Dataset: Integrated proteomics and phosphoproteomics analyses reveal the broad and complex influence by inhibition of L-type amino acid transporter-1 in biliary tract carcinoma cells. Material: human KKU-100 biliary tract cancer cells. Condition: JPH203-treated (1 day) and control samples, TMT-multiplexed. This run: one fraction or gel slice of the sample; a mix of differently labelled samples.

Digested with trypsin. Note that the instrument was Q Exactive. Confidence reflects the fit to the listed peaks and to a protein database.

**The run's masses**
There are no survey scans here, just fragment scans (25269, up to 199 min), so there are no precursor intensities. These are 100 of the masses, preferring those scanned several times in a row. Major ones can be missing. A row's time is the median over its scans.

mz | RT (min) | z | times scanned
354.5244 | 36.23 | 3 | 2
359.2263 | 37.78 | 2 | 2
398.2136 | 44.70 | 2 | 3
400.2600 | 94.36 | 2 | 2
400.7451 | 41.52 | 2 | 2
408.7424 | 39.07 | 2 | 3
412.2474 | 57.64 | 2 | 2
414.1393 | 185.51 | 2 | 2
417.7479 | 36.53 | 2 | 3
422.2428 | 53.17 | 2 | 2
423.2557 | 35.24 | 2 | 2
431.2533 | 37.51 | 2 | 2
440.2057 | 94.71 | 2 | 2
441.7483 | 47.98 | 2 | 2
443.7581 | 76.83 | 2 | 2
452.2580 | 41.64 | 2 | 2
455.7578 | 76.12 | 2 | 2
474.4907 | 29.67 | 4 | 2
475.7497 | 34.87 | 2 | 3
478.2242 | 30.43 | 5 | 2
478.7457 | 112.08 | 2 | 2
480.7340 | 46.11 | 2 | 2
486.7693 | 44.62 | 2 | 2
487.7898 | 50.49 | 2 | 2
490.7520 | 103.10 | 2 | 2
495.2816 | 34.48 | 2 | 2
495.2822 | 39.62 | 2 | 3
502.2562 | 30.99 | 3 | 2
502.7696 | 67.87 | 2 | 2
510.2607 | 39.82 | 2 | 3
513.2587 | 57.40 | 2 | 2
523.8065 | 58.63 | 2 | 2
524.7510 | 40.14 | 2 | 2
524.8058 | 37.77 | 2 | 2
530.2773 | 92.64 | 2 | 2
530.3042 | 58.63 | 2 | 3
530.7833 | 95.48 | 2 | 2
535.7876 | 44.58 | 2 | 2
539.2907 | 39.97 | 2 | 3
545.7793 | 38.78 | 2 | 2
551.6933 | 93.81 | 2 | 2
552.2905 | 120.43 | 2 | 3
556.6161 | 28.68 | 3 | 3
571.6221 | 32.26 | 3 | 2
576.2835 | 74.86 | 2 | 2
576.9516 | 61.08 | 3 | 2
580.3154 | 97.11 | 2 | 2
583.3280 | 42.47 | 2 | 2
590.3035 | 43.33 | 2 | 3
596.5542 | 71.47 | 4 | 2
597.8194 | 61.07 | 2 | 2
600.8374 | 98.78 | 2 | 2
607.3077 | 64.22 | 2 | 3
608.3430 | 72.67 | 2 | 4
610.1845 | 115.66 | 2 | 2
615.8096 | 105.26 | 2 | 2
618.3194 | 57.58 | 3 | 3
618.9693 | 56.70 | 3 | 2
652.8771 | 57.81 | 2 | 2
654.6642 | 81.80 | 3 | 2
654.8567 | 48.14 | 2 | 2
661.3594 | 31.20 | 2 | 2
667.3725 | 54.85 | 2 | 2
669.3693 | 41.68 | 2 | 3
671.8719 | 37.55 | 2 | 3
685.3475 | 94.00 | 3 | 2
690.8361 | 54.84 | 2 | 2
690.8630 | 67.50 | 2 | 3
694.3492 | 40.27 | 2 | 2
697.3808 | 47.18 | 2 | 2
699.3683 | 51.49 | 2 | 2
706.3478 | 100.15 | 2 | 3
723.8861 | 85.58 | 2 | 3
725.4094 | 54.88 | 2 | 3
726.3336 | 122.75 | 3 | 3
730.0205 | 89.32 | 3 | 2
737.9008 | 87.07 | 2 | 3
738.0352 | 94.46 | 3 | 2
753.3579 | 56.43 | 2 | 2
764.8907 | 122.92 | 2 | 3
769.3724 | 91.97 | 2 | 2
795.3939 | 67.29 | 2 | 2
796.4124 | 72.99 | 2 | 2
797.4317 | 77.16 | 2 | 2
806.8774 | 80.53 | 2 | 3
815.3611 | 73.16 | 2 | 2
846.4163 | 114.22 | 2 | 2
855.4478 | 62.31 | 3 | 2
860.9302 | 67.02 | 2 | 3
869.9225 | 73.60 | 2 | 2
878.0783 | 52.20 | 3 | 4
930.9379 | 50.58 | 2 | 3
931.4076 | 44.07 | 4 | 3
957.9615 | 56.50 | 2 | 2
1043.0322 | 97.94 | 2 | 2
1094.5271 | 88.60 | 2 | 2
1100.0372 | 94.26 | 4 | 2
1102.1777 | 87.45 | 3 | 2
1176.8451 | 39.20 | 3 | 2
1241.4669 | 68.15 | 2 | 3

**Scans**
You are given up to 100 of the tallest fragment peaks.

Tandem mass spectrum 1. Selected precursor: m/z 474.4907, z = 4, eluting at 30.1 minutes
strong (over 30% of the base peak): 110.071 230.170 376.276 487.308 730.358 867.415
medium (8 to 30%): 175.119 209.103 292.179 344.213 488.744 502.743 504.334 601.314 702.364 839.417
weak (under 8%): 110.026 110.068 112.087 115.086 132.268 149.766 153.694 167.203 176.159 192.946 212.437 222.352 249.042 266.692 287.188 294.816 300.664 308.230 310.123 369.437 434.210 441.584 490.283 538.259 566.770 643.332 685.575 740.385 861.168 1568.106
Matched peaks:
  376.276 y1
  504.334 y2
  344.213 b1
  601.314 b3
  730.358 b4
  867.415 b5
  434.210 b5++
  502.743 b6++
  538.259 b7++
  566.770 b8++
  487.308 y2-NH3
  702.364 a4
  839.417 a5
  209.103 int(HA)
  110.071 imm H
  230.170 intact tag
Proposed peptides:
  (tmt)-NEQEHHAGGDSQK(tmt) - 0.99

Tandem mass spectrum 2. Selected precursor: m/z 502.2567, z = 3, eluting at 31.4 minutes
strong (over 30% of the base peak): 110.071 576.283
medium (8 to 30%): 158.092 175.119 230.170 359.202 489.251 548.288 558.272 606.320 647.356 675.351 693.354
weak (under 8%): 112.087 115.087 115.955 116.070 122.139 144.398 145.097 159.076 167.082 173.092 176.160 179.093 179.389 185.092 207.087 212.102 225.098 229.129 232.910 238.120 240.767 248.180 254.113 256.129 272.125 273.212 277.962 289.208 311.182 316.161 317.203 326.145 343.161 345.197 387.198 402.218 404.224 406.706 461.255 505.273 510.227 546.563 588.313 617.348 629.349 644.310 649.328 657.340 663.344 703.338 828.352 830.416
Matched peaks:
  175.119 y1
  404.224 y4
  505.273 y5
  606.320 y6
  693.354 y7
  830.416 y8
  345.197 b1
  402.218 b2
  489.251 b3
  576.283 b4
  675.351 b5
  406.706 b6++
  158.092 y1-NH3
  229.129 y2-NH3
  316.161 y3-NH3
  387.198 y4-NH3
  588.313 y6-H2O
  558.272 b4-H2O
  657.340 b5-H2O
  317.203 a1
  461.255 a3
  548.288 a4
  647.356 a5
  145.097 int(TA-CO)
  159.076 int(AS)
  173.092 int(TA)
  207.087 int(HS-H2O)
  225.098 int(HS)
  326.145 int(HST)
  110.071 imm H
  112.087 imm R-NH3
  230.170 intact tag
Proposed peptides:
  (tmt)-DGSSVHSTTASAR - 0.99

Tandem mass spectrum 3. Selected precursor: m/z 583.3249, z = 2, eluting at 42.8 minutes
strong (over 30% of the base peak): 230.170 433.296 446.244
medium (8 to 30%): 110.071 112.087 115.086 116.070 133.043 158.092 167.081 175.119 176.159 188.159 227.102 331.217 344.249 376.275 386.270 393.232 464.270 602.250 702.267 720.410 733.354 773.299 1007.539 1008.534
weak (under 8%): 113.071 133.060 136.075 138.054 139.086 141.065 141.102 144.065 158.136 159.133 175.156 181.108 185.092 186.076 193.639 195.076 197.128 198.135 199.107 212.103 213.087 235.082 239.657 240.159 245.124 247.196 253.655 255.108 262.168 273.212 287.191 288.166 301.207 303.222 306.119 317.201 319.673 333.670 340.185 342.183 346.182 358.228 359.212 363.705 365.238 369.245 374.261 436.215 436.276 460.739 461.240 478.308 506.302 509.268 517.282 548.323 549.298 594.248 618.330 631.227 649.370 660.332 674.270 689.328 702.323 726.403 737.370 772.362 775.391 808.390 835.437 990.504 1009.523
Matched peaks:
  376.275 y1
  433.296 y2
  548.323 y3
  649.370 y4
  720.410 y5
  835.437 y6
  331.217 b1
  446.244 b2
  517.282 b3
  618.330 b4
  733.354 b5
  772.362 b6-H2O
  303.222 a1
  230.170 intact tag
Proposed peptides:
  (tmt)-TDATDGK(tmt) - 0.99

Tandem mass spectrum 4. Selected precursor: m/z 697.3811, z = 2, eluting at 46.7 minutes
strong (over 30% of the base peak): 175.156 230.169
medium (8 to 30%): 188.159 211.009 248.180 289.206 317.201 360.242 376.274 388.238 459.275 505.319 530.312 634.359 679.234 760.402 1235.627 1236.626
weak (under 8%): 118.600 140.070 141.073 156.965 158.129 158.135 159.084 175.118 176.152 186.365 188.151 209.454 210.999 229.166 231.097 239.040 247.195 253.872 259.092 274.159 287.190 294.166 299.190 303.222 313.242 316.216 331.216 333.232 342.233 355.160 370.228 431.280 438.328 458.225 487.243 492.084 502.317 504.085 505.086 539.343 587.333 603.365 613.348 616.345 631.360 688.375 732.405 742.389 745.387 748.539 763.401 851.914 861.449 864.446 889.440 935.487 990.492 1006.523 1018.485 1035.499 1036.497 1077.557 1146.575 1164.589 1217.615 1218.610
Matched peaks:
  376.274 y1
  505.319 y2
  634.359 y3
  763.401 y4
  864.446 y5
  935.487 y6
  1006.523 y7
  1077.557 y8
  317.201 b1
  388.238 b2
  459.275 b3
  530.312 b4
  631.360 b5
  760.402 b6
  889.440 b7
  1018.485 b8
  616.345 y3-H2O
  745.387 y4-H2O
  370.228 b2-H2O
  613.348 b5-H2O
  742.389 b6-H2O
  289.206 a1
  360.242 a2
  431.280 a3
  502.317 a4
  603.365 a5
  732.405 a6
  861.449 a7
  990.492 a8
  688.375 p-H2O++
  230.169 intact tag
Proposed peptides:
  (tmt)-SAAATEEEK(tmt) - 0.99

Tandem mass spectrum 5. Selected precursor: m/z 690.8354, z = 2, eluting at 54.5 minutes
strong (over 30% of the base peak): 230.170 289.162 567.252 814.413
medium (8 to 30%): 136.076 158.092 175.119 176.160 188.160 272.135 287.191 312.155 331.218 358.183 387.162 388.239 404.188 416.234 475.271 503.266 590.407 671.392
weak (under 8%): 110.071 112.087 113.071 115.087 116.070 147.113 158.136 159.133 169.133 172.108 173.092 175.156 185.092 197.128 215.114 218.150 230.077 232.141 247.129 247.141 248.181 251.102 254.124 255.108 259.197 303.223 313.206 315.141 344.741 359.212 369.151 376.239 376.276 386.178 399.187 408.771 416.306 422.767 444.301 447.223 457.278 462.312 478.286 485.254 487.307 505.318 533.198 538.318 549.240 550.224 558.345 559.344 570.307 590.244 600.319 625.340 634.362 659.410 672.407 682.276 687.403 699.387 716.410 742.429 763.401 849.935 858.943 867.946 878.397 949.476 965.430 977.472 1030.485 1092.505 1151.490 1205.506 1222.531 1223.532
Matched peaks:
  175.119 y1
  232.141 y2
  289.162 y3
  404.188 y4
  567.252 y5
  682.276 y6
  878.397 y8
  965.430 y9
  287.191 b1
  416.234 b2
  503.266 b3
  600.319 b4
  699.387 b5
  814.413 b6
  977.472 b7
  1092.505 b8
  158.092 y1-NH3
  215.114 y2-NH3
  272.135 y3-NH3
  386.178 y4-H2O
  387.162 y4-NH3
  549.240 y5-H2O
  550.224 y5-NH3
  485.254 b3-H2O
  259.197 a1
  388.239 a2
  475.271 a3
  671.392 a5
  949.476 a7
  169.133 int(PV-CO)
  185.092 int(SP)
  197.128 int(PV)
  230.077 int(DGG)
  312.155 int(PVD)
  399.187 int(SPVD)
  590.244 int(PVDYD)
  112.087 imm R-NH3
  136.076 imm Y
  230.170 intact tag
Proposed peptides:
  (tmt)-GESPVDYDGGR - 0.99

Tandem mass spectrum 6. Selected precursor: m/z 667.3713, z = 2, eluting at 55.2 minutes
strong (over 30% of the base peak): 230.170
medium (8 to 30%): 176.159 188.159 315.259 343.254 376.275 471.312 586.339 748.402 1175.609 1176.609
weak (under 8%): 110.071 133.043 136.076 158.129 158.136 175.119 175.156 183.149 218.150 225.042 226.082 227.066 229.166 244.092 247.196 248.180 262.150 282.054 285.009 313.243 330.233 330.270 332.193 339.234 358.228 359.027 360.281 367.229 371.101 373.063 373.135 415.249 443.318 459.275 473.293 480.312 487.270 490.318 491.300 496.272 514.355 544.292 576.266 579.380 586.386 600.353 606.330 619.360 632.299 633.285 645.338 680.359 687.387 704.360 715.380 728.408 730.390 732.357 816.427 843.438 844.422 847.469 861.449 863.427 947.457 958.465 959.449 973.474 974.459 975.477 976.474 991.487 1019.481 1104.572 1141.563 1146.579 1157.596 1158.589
Matched peaks:
  376.275 y1
  490.318 y2
  619.360 y3
  748.402 y4
  863.427 y5
  991.487 y6
  343.254 b1
  471.312 b2
  586.339 b3
  715.380 b4
  844.422 b5
  958.465 b6
  473.293 y2-NH3
  730.390 y4-H2O
  973.474 y6-H2O
  974.459 y6-NH3
  315.259 a1
  443.318 a2
  687.387 a4
  816.427 a5
  373.135 int(QDE)
  230.170 intact tag
Proposed peptides:
  (tmt)-IQDEENK(tmt) - 0.99

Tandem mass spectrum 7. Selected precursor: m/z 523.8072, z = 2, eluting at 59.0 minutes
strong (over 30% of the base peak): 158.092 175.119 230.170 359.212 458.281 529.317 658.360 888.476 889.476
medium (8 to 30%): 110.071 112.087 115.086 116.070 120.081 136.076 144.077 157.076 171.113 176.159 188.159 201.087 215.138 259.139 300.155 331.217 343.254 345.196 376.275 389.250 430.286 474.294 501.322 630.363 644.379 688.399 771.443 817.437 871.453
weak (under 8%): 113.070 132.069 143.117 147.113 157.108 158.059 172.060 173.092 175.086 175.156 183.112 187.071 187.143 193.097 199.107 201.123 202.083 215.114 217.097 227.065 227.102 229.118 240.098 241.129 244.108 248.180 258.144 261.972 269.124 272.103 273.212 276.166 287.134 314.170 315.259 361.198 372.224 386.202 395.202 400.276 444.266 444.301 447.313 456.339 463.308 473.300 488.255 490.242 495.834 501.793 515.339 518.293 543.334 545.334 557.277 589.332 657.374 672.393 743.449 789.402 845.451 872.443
Matched peaks:
  175.119 y1
  276.166 y2
  389.250 y3
  518.293 y4
  589.332 y5
  688.399 y6
  359.212 b1
  458.281 b2
  529.317 b3
  658.360 b4
  771.443 b5
  157.108 y1-H2O
  158.092 y1-NH3
  259.139 y2-NH3
  372.224 y3-NH3
  331.217 a1
  430.286 a2
  501.322 a3
  630.363 a4
  743.449 a5
  300.155 int(VAE)
  314.170 int(AEL)
  112.087 imm R-NH3
  230.170 intact tag
Proposed peptides:
  (tmt)-EVAELTR - 0.99

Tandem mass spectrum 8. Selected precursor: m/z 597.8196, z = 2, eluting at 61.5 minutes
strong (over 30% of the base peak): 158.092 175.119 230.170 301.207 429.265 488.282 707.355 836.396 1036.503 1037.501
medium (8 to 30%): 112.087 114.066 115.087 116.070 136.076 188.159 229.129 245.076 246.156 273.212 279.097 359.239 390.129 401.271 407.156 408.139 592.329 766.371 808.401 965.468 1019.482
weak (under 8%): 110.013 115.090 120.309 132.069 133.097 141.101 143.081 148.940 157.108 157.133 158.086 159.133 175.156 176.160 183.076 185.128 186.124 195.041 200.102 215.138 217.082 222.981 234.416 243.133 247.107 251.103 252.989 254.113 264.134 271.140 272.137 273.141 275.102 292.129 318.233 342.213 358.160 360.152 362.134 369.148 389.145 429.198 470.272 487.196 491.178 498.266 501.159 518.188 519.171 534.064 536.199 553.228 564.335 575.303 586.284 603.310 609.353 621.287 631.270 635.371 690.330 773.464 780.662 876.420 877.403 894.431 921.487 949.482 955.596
Matched peaks:
  175.119 y1
  246.156 y2
  359.239 y3
  488.282 y4
  603.310 y5
  766.371 y6
  894.431 y7
  301.207 b1
  429.265 b2
  592.329 b3
  707.355 b4
  836.396 b5
  949.482 b6
  157.108 y1-H2O
  158.092 y1-NH3
  229.129 y2-NH3
  342.213 y3-NH3
  470.272 y4-H2O
  586.284 y5-NH3
  876.420 y7-H2O
  877.403 y7-NH3
  575.303 b3-NH3
  690.330 b4-NH3
  273.212 a1
  401.271 a2
  564.335 a3
  808.401 a5
  921.487 a6
  157.133 int(LA-CO)
  185.128 int(LA)
  215.138 int(EL-CO)
  217.082 int(DE-CO)
  243.133 int(EL)
  245.076 int(DE)
  251.103 int(YD-CO)
  264.134 int(QY-CO)
  279.097 int(YD)
  292.129 int(QY)
  358.160 int(DEL)
  390.129 int(YDE-H2O)
  407.156 int(QYD)
  408.139 int(YDE)
  429.198 int(DELA)
  536.199 int(QYDE)
  112.087 imm R-NH3
  136.076 imm Y
  230.170 intact tag
Proposed peptides:
  (tmt)-AQYDELAR - 0.99

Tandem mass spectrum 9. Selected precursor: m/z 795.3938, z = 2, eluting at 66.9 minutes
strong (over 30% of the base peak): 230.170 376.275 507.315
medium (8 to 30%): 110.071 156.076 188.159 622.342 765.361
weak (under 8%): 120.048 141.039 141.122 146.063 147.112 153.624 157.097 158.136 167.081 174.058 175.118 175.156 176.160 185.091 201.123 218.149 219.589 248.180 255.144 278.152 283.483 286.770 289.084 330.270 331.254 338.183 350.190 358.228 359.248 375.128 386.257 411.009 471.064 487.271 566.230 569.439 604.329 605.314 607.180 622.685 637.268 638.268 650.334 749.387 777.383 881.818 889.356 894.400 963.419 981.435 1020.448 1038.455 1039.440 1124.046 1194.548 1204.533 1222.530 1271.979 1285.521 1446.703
Matched peaks:
  156.076 y1
  255.144 y2
  358.228 b1
  487.271 b2
  650.334 b3
  765.361 b4
  894.400 b5
  981.435 b6
  1038.455 b7
  1222.530 b9
  963.419 b6-H2O
  1020.448 b7-H2O
  1204.533 b9-H2O
  622.342 a3
  1194.548 a9
  110.071 imm H
  230.170 intact tag
Proposed peptides:
  (tmt)-QEYDESGPSIVH - 0.90

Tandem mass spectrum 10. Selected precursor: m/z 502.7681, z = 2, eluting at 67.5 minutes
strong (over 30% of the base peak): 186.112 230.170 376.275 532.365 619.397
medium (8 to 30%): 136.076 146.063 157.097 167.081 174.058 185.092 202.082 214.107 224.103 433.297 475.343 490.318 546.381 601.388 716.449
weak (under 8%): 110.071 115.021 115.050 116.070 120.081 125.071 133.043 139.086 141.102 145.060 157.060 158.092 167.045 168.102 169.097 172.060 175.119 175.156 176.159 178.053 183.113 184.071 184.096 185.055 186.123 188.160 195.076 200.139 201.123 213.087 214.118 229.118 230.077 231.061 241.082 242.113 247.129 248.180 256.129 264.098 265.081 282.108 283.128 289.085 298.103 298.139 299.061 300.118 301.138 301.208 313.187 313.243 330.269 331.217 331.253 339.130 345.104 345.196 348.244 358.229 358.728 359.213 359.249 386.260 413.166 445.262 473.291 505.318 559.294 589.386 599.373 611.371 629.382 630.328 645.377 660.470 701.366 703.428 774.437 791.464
Matched peaks:
  376.275 y1
  475.343 y2
  532.365 y3
  619.397 y4
  716.449 y5
  358.728 y5++
  174.058 b1
  289.085 b2
  359.249 y1-NH3
  601.388 y4-H2O
  146.063 a1
  224.103 int(PSG-H2O)
  242.113 int(PSG)
  282.108 int(DPS-H2O)
  300.118 int(DPS)
  230.170 intact tag
Proposed peptides:
  (ac)-MDPSGVK(tmt) - 0.99

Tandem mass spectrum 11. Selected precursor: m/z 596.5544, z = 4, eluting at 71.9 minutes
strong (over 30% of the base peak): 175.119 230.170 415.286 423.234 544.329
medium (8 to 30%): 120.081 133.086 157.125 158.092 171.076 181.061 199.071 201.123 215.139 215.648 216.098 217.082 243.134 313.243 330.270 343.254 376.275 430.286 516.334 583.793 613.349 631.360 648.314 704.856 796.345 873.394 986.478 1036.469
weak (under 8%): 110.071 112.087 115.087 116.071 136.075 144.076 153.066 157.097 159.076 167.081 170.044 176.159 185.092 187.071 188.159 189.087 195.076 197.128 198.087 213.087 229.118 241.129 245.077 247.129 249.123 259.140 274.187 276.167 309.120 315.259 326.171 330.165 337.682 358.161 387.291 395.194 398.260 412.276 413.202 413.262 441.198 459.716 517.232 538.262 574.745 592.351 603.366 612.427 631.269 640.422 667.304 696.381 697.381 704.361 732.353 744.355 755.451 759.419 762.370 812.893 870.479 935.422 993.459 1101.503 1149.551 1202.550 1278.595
Matched peaks:
  175.119 y1
  276.167 y2
  423.234 y3
  538.262 y4
  667.304 y5
  796.345 y6
  583.793 y9++
  648.314 y10++
  704.856 y11++
  762.370 y12++
  812.893 y13++
  415.286 b2
  544.329 b3
  631.360 b4
  759.419 b5
  158.092 y1-NH3
  259.140 y2-NH3
  935.422 y7-NH3
  1036.469 y8-NH3
  1149.551 y9-NH3
  1278.595 y10-NH3
  398.260 b2-NH3
  613.349 b4-H2O
  330.270 a1
  387.291 a2
  516.334 a3
  603.366 a4
  159.076 int(GE-CO)
  187.071 int(GE)
  189.087 int(ES-CO)
  197.128 int(IT-H2O)
  198.087 int(SQ-H2O)
  199.071 int(ES-H2O)
  201.123 int(DI-CO)
  215.139 int(IT)
  216.098 int(SQ)
  217.082 int(ES)
  229.118 int(DI)
  243.134 int(IE)
  245.077 int(ED)
  249.123 int(FT)
  330.165 int(TDI)
  358.161 int(DIE)
  112.087 imm R-NH3
  120.081 imm F
  230.170 intact tag
Proposed peptides:
  K(tmt)GESQTDIEITREEDFTR - 0.98

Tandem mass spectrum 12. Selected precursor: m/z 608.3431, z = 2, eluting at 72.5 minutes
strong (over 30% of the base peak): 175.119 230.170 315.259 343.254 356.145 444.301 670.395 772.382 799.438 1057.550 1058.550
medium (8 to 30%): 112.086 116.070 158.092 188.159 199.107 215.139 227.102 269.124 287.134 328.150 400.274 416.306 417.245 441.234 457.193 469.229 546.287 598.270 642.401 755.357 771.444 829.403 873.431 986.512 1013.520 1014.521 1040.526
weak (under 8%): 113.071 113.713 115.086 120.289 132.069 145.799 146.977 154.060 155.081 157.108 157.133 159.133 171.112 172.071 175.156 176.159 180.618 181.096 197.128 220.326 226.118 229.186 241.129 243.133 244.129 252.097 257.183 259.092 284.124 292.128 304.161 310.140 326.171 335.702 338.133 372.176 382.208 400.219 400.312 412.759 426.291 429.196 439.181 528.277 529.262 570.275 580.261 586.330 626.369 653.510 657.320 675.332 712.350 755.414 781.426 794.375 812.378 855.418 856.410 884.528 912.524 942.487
Matched peaks:
  175.119 y1
  304.161 y2
  417.245 y3
  546.287 y4
  675.332 y5
  772.382 y6
  873.431 y7
  343.254 b1
  444.301 b2
  670.395 b4
  799.438 b5
  912.524 b6
  157.108 y1-H2O
  158.092 y1-NH3
  287.134 y2-NH3
  400.219 y3-NH3
  528.277 y4-H2O
  529.262 y4-NH3
  657.320 y5-H2O
  755.357 y6-NH3
  855.418 y7-H2O
  856.410 y7-NH3
  426.291 b2-H2O
  781.426 b5-H2O
  315.259 a1
  416.306 a2
  642.401 a4
  771.444 a5
  884.528 a6
  171.112 int(TP-CO)
  181.096 int(TP-H2O)
  199.107 int(TP)
  215.139 int(EL-CO)
  227.102 int(PE)
  243.133 int(EL)
  259.092 int(EE)
  310.140 int(TPE-H2O)
  328.150 int(TPE)
  338.133 int(PEE-H2O)
  356.145 int(PEE)
  372.176 int(EEL)
  457.193 int(TPEE)
  469.229 int(PEEL)
  598.270 int(PEELE)
  112.086 imm R-NH3
  230.170 intact tag
Proposed peptides:
  (tmt)-LTPEELER - 0.50
  (tmt)-LTPEEIER - 0.50
The sequence fits with Ile and with Leu.

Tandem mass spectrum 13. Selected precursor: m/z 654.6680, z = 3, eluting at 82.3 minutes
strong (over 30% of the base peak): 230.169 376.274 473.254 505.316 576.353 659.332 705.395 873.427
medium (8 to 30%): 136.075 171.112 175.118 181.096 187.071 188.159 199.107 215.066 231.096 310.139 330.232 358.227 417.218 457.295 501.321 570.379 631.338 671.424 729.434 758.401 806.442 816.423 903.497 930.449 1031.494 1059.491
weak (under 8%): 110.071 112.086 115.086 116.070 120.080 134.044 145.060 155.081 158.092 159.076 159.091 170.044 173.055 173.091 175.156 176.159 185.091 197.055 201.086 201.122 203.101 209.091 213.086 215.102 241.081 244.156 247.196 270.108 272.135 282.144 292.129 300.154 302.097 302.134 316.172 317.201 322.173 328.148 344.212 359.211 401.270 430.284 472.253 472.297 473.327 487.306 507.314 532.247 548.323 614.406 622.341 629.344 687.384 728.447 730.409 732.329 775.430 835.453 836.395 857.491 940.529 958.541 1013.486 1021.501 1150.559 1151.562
Matched peaks:
  376.274 y1
  505.316 y2
  576.353 y3
  705.395 y4
  806.442 y5
  903.497 y6
  358.227 b1
  473.254 b2
  659.332 b3
  758.401 b4
  873.427 b5
  930.449 b6
  1059.491 b7
  487.306 y2-H2O
  244.156 y2-H2O++
  687.384 y4-H2O
  330.232 a1
  631.338 a3
  730.409 a4
  1031.494 a7
  145.060 int(DG-CO)
  159.076 int(GE-CO)
  171.112 int(PT-CO)
  173.055 int(DG)
  173.091 int(EA-CO)
  181.096 int(PT-H2O)
  187.071 int(GE)
  199.107 int(PT)
  201.086 int(EA)
  203.101 int(TE-CO)
  213.086 int(TE-H2O)
  215.102 int(VD)
  231.096 int(TE)
  302.097 int(DGE)
  302.134 int(TEA)
  310.139 int(EPT-H2O)
  328.148 int(EPT)
  159.091 imm W
  230.169 intact tag
Proposed peptides:
  (tmt)-QDWVDGEPTEAEK(tmt) - 0.99

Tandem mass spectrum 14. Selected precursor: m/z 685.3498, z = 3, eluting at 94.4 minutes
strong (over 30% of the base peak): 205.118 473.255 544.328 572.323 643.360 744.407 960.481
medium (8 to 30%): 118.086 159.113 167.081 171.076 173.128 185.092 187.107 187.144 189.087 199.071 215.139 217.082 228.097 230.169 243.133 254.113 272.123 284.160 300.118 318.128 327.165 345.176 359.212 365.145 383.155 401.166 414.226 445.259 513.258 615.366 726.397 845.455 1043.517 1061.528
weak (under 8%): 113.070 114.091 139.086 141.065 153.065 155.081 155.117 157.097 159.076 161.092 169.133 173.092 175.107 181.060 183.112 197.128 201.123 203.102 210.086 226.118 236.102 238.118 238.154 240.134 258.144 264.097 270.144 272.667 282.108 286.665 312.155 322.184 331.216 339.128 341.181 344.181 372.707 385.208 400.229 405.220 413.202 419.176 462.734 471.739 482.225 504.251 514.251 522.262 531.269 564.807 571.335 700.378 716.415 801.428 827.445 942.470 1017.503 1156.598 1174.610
Matched peaks:
  118.086 y1
  205.118 y2
  359.212 b1
  473.255 b2
  572.323 b3
  643.360 b4
  744.407 b5
  845.455 b6
  960.481 b7
  1061.528 b8
  1174.610 b9
  187.107 y2-H2O
  345.176 y4-H2O
  726.397 b5-H2O
  827.445 b6-H2O
  942.470 b7-H2O
  1043.517 b8-H2O
  1156.598 b9-H2O
  331.216 a1
  445.259 a2
  544.328 a3
  615.366 a4
  716.415 a5
  141.065 int(GT-H2O)
  155.081 int(AT-H2O)
  157.097 int(VG)
  159.076 int(GT)
  161.092 int(ST-CO)
  171.076 int(ST-H2O)
  173.092 int(AT)
  173.128 int(TV-CO)
  175.107 int(TT-CO)
  183.112 int(TV-H2O)
  185.092 int(TT-H2O)
  187.144 int(TL-CO)
  189.087 int(ST)
  197.128 int(TL-H2O)
  199.071 int(TD-H2O)
  201.123 int(TV)
  203.102 int(TT)
  215.139 int(TL)
  217.082 int(TD)
  240.134 int(TVG-H2O)
  243.133 int(LE)
  258.144 int(TVG)
  300.118 int(TTD-H2O)
  318.128 int(TTD)
  344.181 int(TLE)
  419.176 int(TTDT)
  230.169 intact tag
Proposed peptides:
  (tmt)-ENVATTDTLESTTVGTSV - 0.99

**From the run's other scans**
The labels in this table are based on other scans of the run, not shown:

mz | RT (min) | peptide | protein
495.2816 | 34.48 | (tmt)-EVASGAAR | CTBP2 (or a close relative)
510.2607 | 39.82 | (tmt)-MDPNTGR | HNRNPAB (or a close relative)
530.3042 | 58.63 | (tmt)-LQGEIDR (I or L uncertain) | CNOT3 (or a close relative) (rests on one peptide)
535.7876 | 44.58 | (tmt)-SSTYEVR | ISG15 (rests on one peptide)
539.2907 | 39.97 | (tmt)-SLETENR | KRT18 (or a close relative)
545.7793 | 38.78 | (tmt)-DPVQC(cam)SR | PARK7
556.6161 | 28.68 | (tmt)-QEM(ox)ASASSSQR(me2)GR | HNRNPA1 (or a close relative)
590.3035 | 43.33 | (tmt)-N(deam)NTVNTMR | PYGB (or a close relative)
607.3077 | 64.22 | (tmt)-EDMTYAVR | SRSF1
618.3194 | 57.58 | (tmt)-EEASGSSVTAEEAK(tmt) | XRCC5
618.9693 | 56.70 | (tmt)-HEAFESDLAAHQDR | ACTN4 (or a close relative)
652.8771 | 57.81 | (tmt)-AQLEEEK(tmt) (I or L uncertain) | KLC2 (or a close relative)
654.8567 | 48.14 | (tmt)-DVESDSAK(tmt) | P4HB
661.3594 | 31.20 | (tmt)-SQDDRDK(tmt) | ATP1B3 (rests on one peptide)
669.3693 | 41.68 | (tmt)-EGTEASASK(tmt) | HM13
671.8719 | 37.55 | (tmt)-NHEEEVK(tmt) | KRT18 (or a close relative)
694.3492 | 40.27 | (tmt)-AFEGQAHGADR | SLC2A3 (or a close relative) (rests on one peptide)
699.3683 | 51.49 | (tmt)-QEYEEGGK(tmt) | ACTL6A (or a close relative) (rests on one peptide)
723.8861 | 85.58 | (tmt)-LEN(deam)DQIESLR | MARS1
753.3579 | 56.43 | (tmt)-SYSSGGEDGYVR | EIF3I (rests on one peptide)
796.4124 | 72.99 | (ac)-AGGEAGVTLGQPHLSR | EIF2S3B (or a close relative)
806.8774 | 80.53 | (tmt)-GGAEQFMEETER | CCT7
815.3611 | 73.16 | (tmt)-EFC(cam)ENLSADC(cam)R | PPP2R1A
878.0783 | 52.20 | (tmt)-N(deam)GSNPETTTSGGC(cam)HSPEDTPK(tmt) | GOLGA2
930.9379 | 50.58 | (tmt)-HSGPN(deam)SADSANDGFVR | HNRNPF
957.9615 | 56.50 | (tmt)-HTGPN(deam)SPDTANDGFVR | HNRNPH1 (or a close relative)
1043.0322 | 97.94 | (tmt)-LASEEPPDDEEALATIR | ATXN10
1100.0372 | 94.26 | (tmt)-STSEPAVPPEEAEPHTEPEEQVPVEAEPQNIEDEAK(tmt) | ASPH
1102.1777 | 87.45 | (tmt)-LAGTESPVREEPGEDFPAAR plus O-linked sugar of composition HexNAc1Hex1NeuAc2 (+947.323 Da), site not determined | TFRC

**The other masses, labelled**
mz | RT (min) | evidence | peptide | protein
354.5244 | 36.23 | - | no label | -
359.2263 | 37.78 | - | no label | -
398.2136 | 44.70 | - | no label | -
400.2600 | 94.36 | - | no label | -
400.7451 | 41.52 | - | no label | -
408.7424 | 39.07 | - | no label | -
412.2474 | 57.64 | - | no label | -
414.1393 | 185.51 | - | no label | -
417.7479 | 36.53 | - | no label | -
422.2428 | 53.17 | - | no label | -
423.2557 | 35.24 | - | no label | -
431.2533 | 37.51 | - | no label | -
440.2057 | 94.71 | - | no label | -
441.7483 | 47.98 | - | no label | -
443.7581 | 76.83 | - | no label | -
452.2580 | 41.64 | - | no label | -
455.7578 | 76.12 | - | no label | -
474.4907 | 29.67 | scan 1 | (tmt)-NEQEHHAGGDSQK(tmt) | GALNT7
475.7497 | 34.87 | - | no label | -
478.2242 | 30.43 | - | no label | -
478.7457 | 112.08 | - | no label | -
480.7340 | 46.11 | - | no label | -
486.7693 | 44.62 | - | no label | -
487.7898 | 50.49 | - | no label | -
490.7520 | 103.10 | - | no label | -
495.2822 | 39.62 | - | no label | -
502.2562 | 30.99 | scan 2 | (tmt)-DGSSVHSTTASAR | IRF2BPL
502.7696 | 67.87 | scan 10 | (ac)-MDPSGVK(tmt) | SPTAN1
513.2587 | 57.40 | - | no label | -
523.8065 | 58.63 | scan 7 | (tmt)-EVAELTR | SPTBN1
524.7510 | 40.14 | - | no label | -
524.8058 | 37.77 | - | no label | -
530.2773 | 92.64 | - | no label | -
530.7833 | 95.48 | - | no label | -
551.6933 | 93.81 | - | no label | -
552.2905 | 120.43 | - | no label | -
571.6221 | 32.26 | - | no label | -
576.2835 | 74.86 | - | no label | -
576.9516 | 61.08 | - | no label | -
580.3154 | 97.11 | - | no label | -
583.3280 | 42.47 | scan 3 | (tmt)-TDATDGK(tmt) | MAP1B
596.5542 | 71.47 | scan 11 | K(tmt)GESQTDIEITREEDFTR | CCT3
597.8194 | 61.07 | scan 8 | (tmt)-AQYDELAR | KRT18 (or a close relative)
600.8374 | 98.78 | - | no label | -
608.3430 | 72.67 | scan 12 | (tmt)-LTPEELER (I or L uncertain) | HSPA5 (or a close relative)
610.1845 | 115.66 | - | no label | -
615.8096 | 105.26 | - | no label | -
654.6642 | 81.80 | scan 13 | (tmt)-QDWVDGEPTEAEK(tmt) | PRKDC
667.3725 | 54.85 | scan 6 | (tmt)-IQDEENK(tmt) | ERO1A
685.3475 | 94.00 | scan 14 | (tmt)-ENVATTDTLESTTVGTSV | KARS1
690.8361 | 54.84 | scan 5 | (tmt)-GESPVDYDGGR | PDIA6
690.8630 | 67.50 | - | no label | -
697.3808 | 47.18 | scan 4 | (tmt)-SAAATEEEK(tmt) | DHX29
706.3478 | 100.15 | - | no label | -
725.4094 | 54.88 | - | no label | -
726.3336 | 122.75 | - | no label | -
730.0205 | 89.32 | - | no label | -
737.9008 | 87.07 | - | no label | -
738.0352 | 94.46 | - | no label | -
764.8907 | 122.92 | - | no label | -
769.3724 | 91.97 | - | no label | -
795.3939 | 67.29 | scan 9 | (tmt)-QEYDESGPSIVH | ACTG1 (or a close relative)
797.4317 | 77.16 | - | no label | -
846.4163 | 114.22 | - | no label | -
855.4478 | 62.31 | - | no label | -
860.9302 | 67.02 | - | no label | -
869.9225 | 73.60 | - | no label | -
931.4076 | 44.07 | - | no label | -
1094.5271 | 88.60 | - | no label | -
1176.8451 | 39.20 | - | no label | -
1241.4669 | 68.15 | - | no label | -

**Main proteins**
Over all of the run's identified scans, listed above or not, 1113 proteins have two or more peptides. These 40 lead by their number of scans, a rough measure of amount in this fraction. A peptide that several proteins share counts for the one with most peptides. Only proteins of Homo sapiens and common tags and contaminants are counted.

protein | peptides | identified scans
Plectin (PLEC, Q15149) | 42 | 66
Myosin-9 (MYH9, P35579) | 31 | 56
Actin, cytoplasmic 2 (ACTG1, P63261) (or a close relative) | 7 | 45
Keratin, type I cytoskeletal 18 (KRT18, P05783) | 15 | 41
Prelamin-A/C (LMNA, P02545) | 17 | 37
Annexin A2 (ANXA2, P07355) | 9 | 33
Protein disulfide-isomerase (P4HB, P07237) | 10 | 28
Heterogeneous nuclear ribonucleoprotein K (HNRNPK, P61978) | 10 | 28
Heat shock protein HSP 90-alpha (HSP90AA1, P07900) | 14 | 27
Ribosome-binding protein 1 (RRBP1, Q9P2E9) | 19 | 26
Keratin, type II cytoskeletal 8 (KRT8, P05787) | 11 | 26
Serine/arginine repetitive matrix protein 2 (SRRM2, Q9UQ35) | 18 | 24
Eukaryotic translation initiation factor 3 subunit A (EIF3A, Q14152) | 15 | 24
Aspartyl/asparaginyl beta-hydroxylase (ASPH, Q12797) | 13 | 24
Filamin-A (FLNA, P21333) | 15 | 23
Stress-70 protein, mitochondrial (HSPA9, P38646) | 8 | 23
Nucleolin (NCL, P19338) | 8 | 22
14-3-3 protein gamma (YWHAG, P61981) | 7 | 22
DNA-dependent protein kinase catalytic subunit (PRKDC, P78527) | 12 | 21
Endoplasmin (HSP90B1, P14625) | 10 | 21
Nucleophosmin (NPM1, P06748) | 5 | 20
Cytoplasmic dynein 1 heavy chain 1 (DYNC1H1, Q14204) | 13 | 19
Transitional endoplasmic reticulum ATPase (VCP, P55072) | 12 | 19
Alpha-actinin-4 (ACTN4, O43707) | 10 | 19
Spectrin beta chain, non-erythrocytic 1 (SPTBN1, Q01082) | 13 | 18
Moesin (MSN, P26038) | 8 | 18
Ubiquitin-like modifier-activating enzyme 1 (UBA1, P22314) | 8 | 18
Nucleoprotein TPR (TPR, P12270) | 14 | 17
Matrin-3 (MATR3, P43243) | 11 | 17
Heat shock 70 kDa protein 4 (HSPA4, P34932) | 9 | 17
Heterogeneous nuclear ribonucleoprotein H (HNRNPH1, P31943) | 6 | 17
Talin-1 (TLN1, Q9Y490) | 12 | 16
Nuclear mitotic apparatus protein 1 (NUMA1, Q14980) | 11 | 16
Heat shock protein HSP 90-beta (HSP90AB1, P08238) | 9 | 16
Amino acid transporter heavy chain SLC3A2 (SLC3A2, P08195) | 7 | 16
Calmodulin-1 (CALM1, P0DP23) | 5 | 16
Scaffold attachment factor B1 (SAFB, Q15424) | 10 | 15
Microtubule-actin cross-linking factor 1, isoforms 1/2/3/4/5 (MACF1, Q9UPN3) | 10 | 15
Bcl-2-associated transcription factor 1 (BCLAF1, Q9NYF8) | 10 | 15
Glucosidase 2 subunit beta (PRKCSH, P14314) | 8 | 15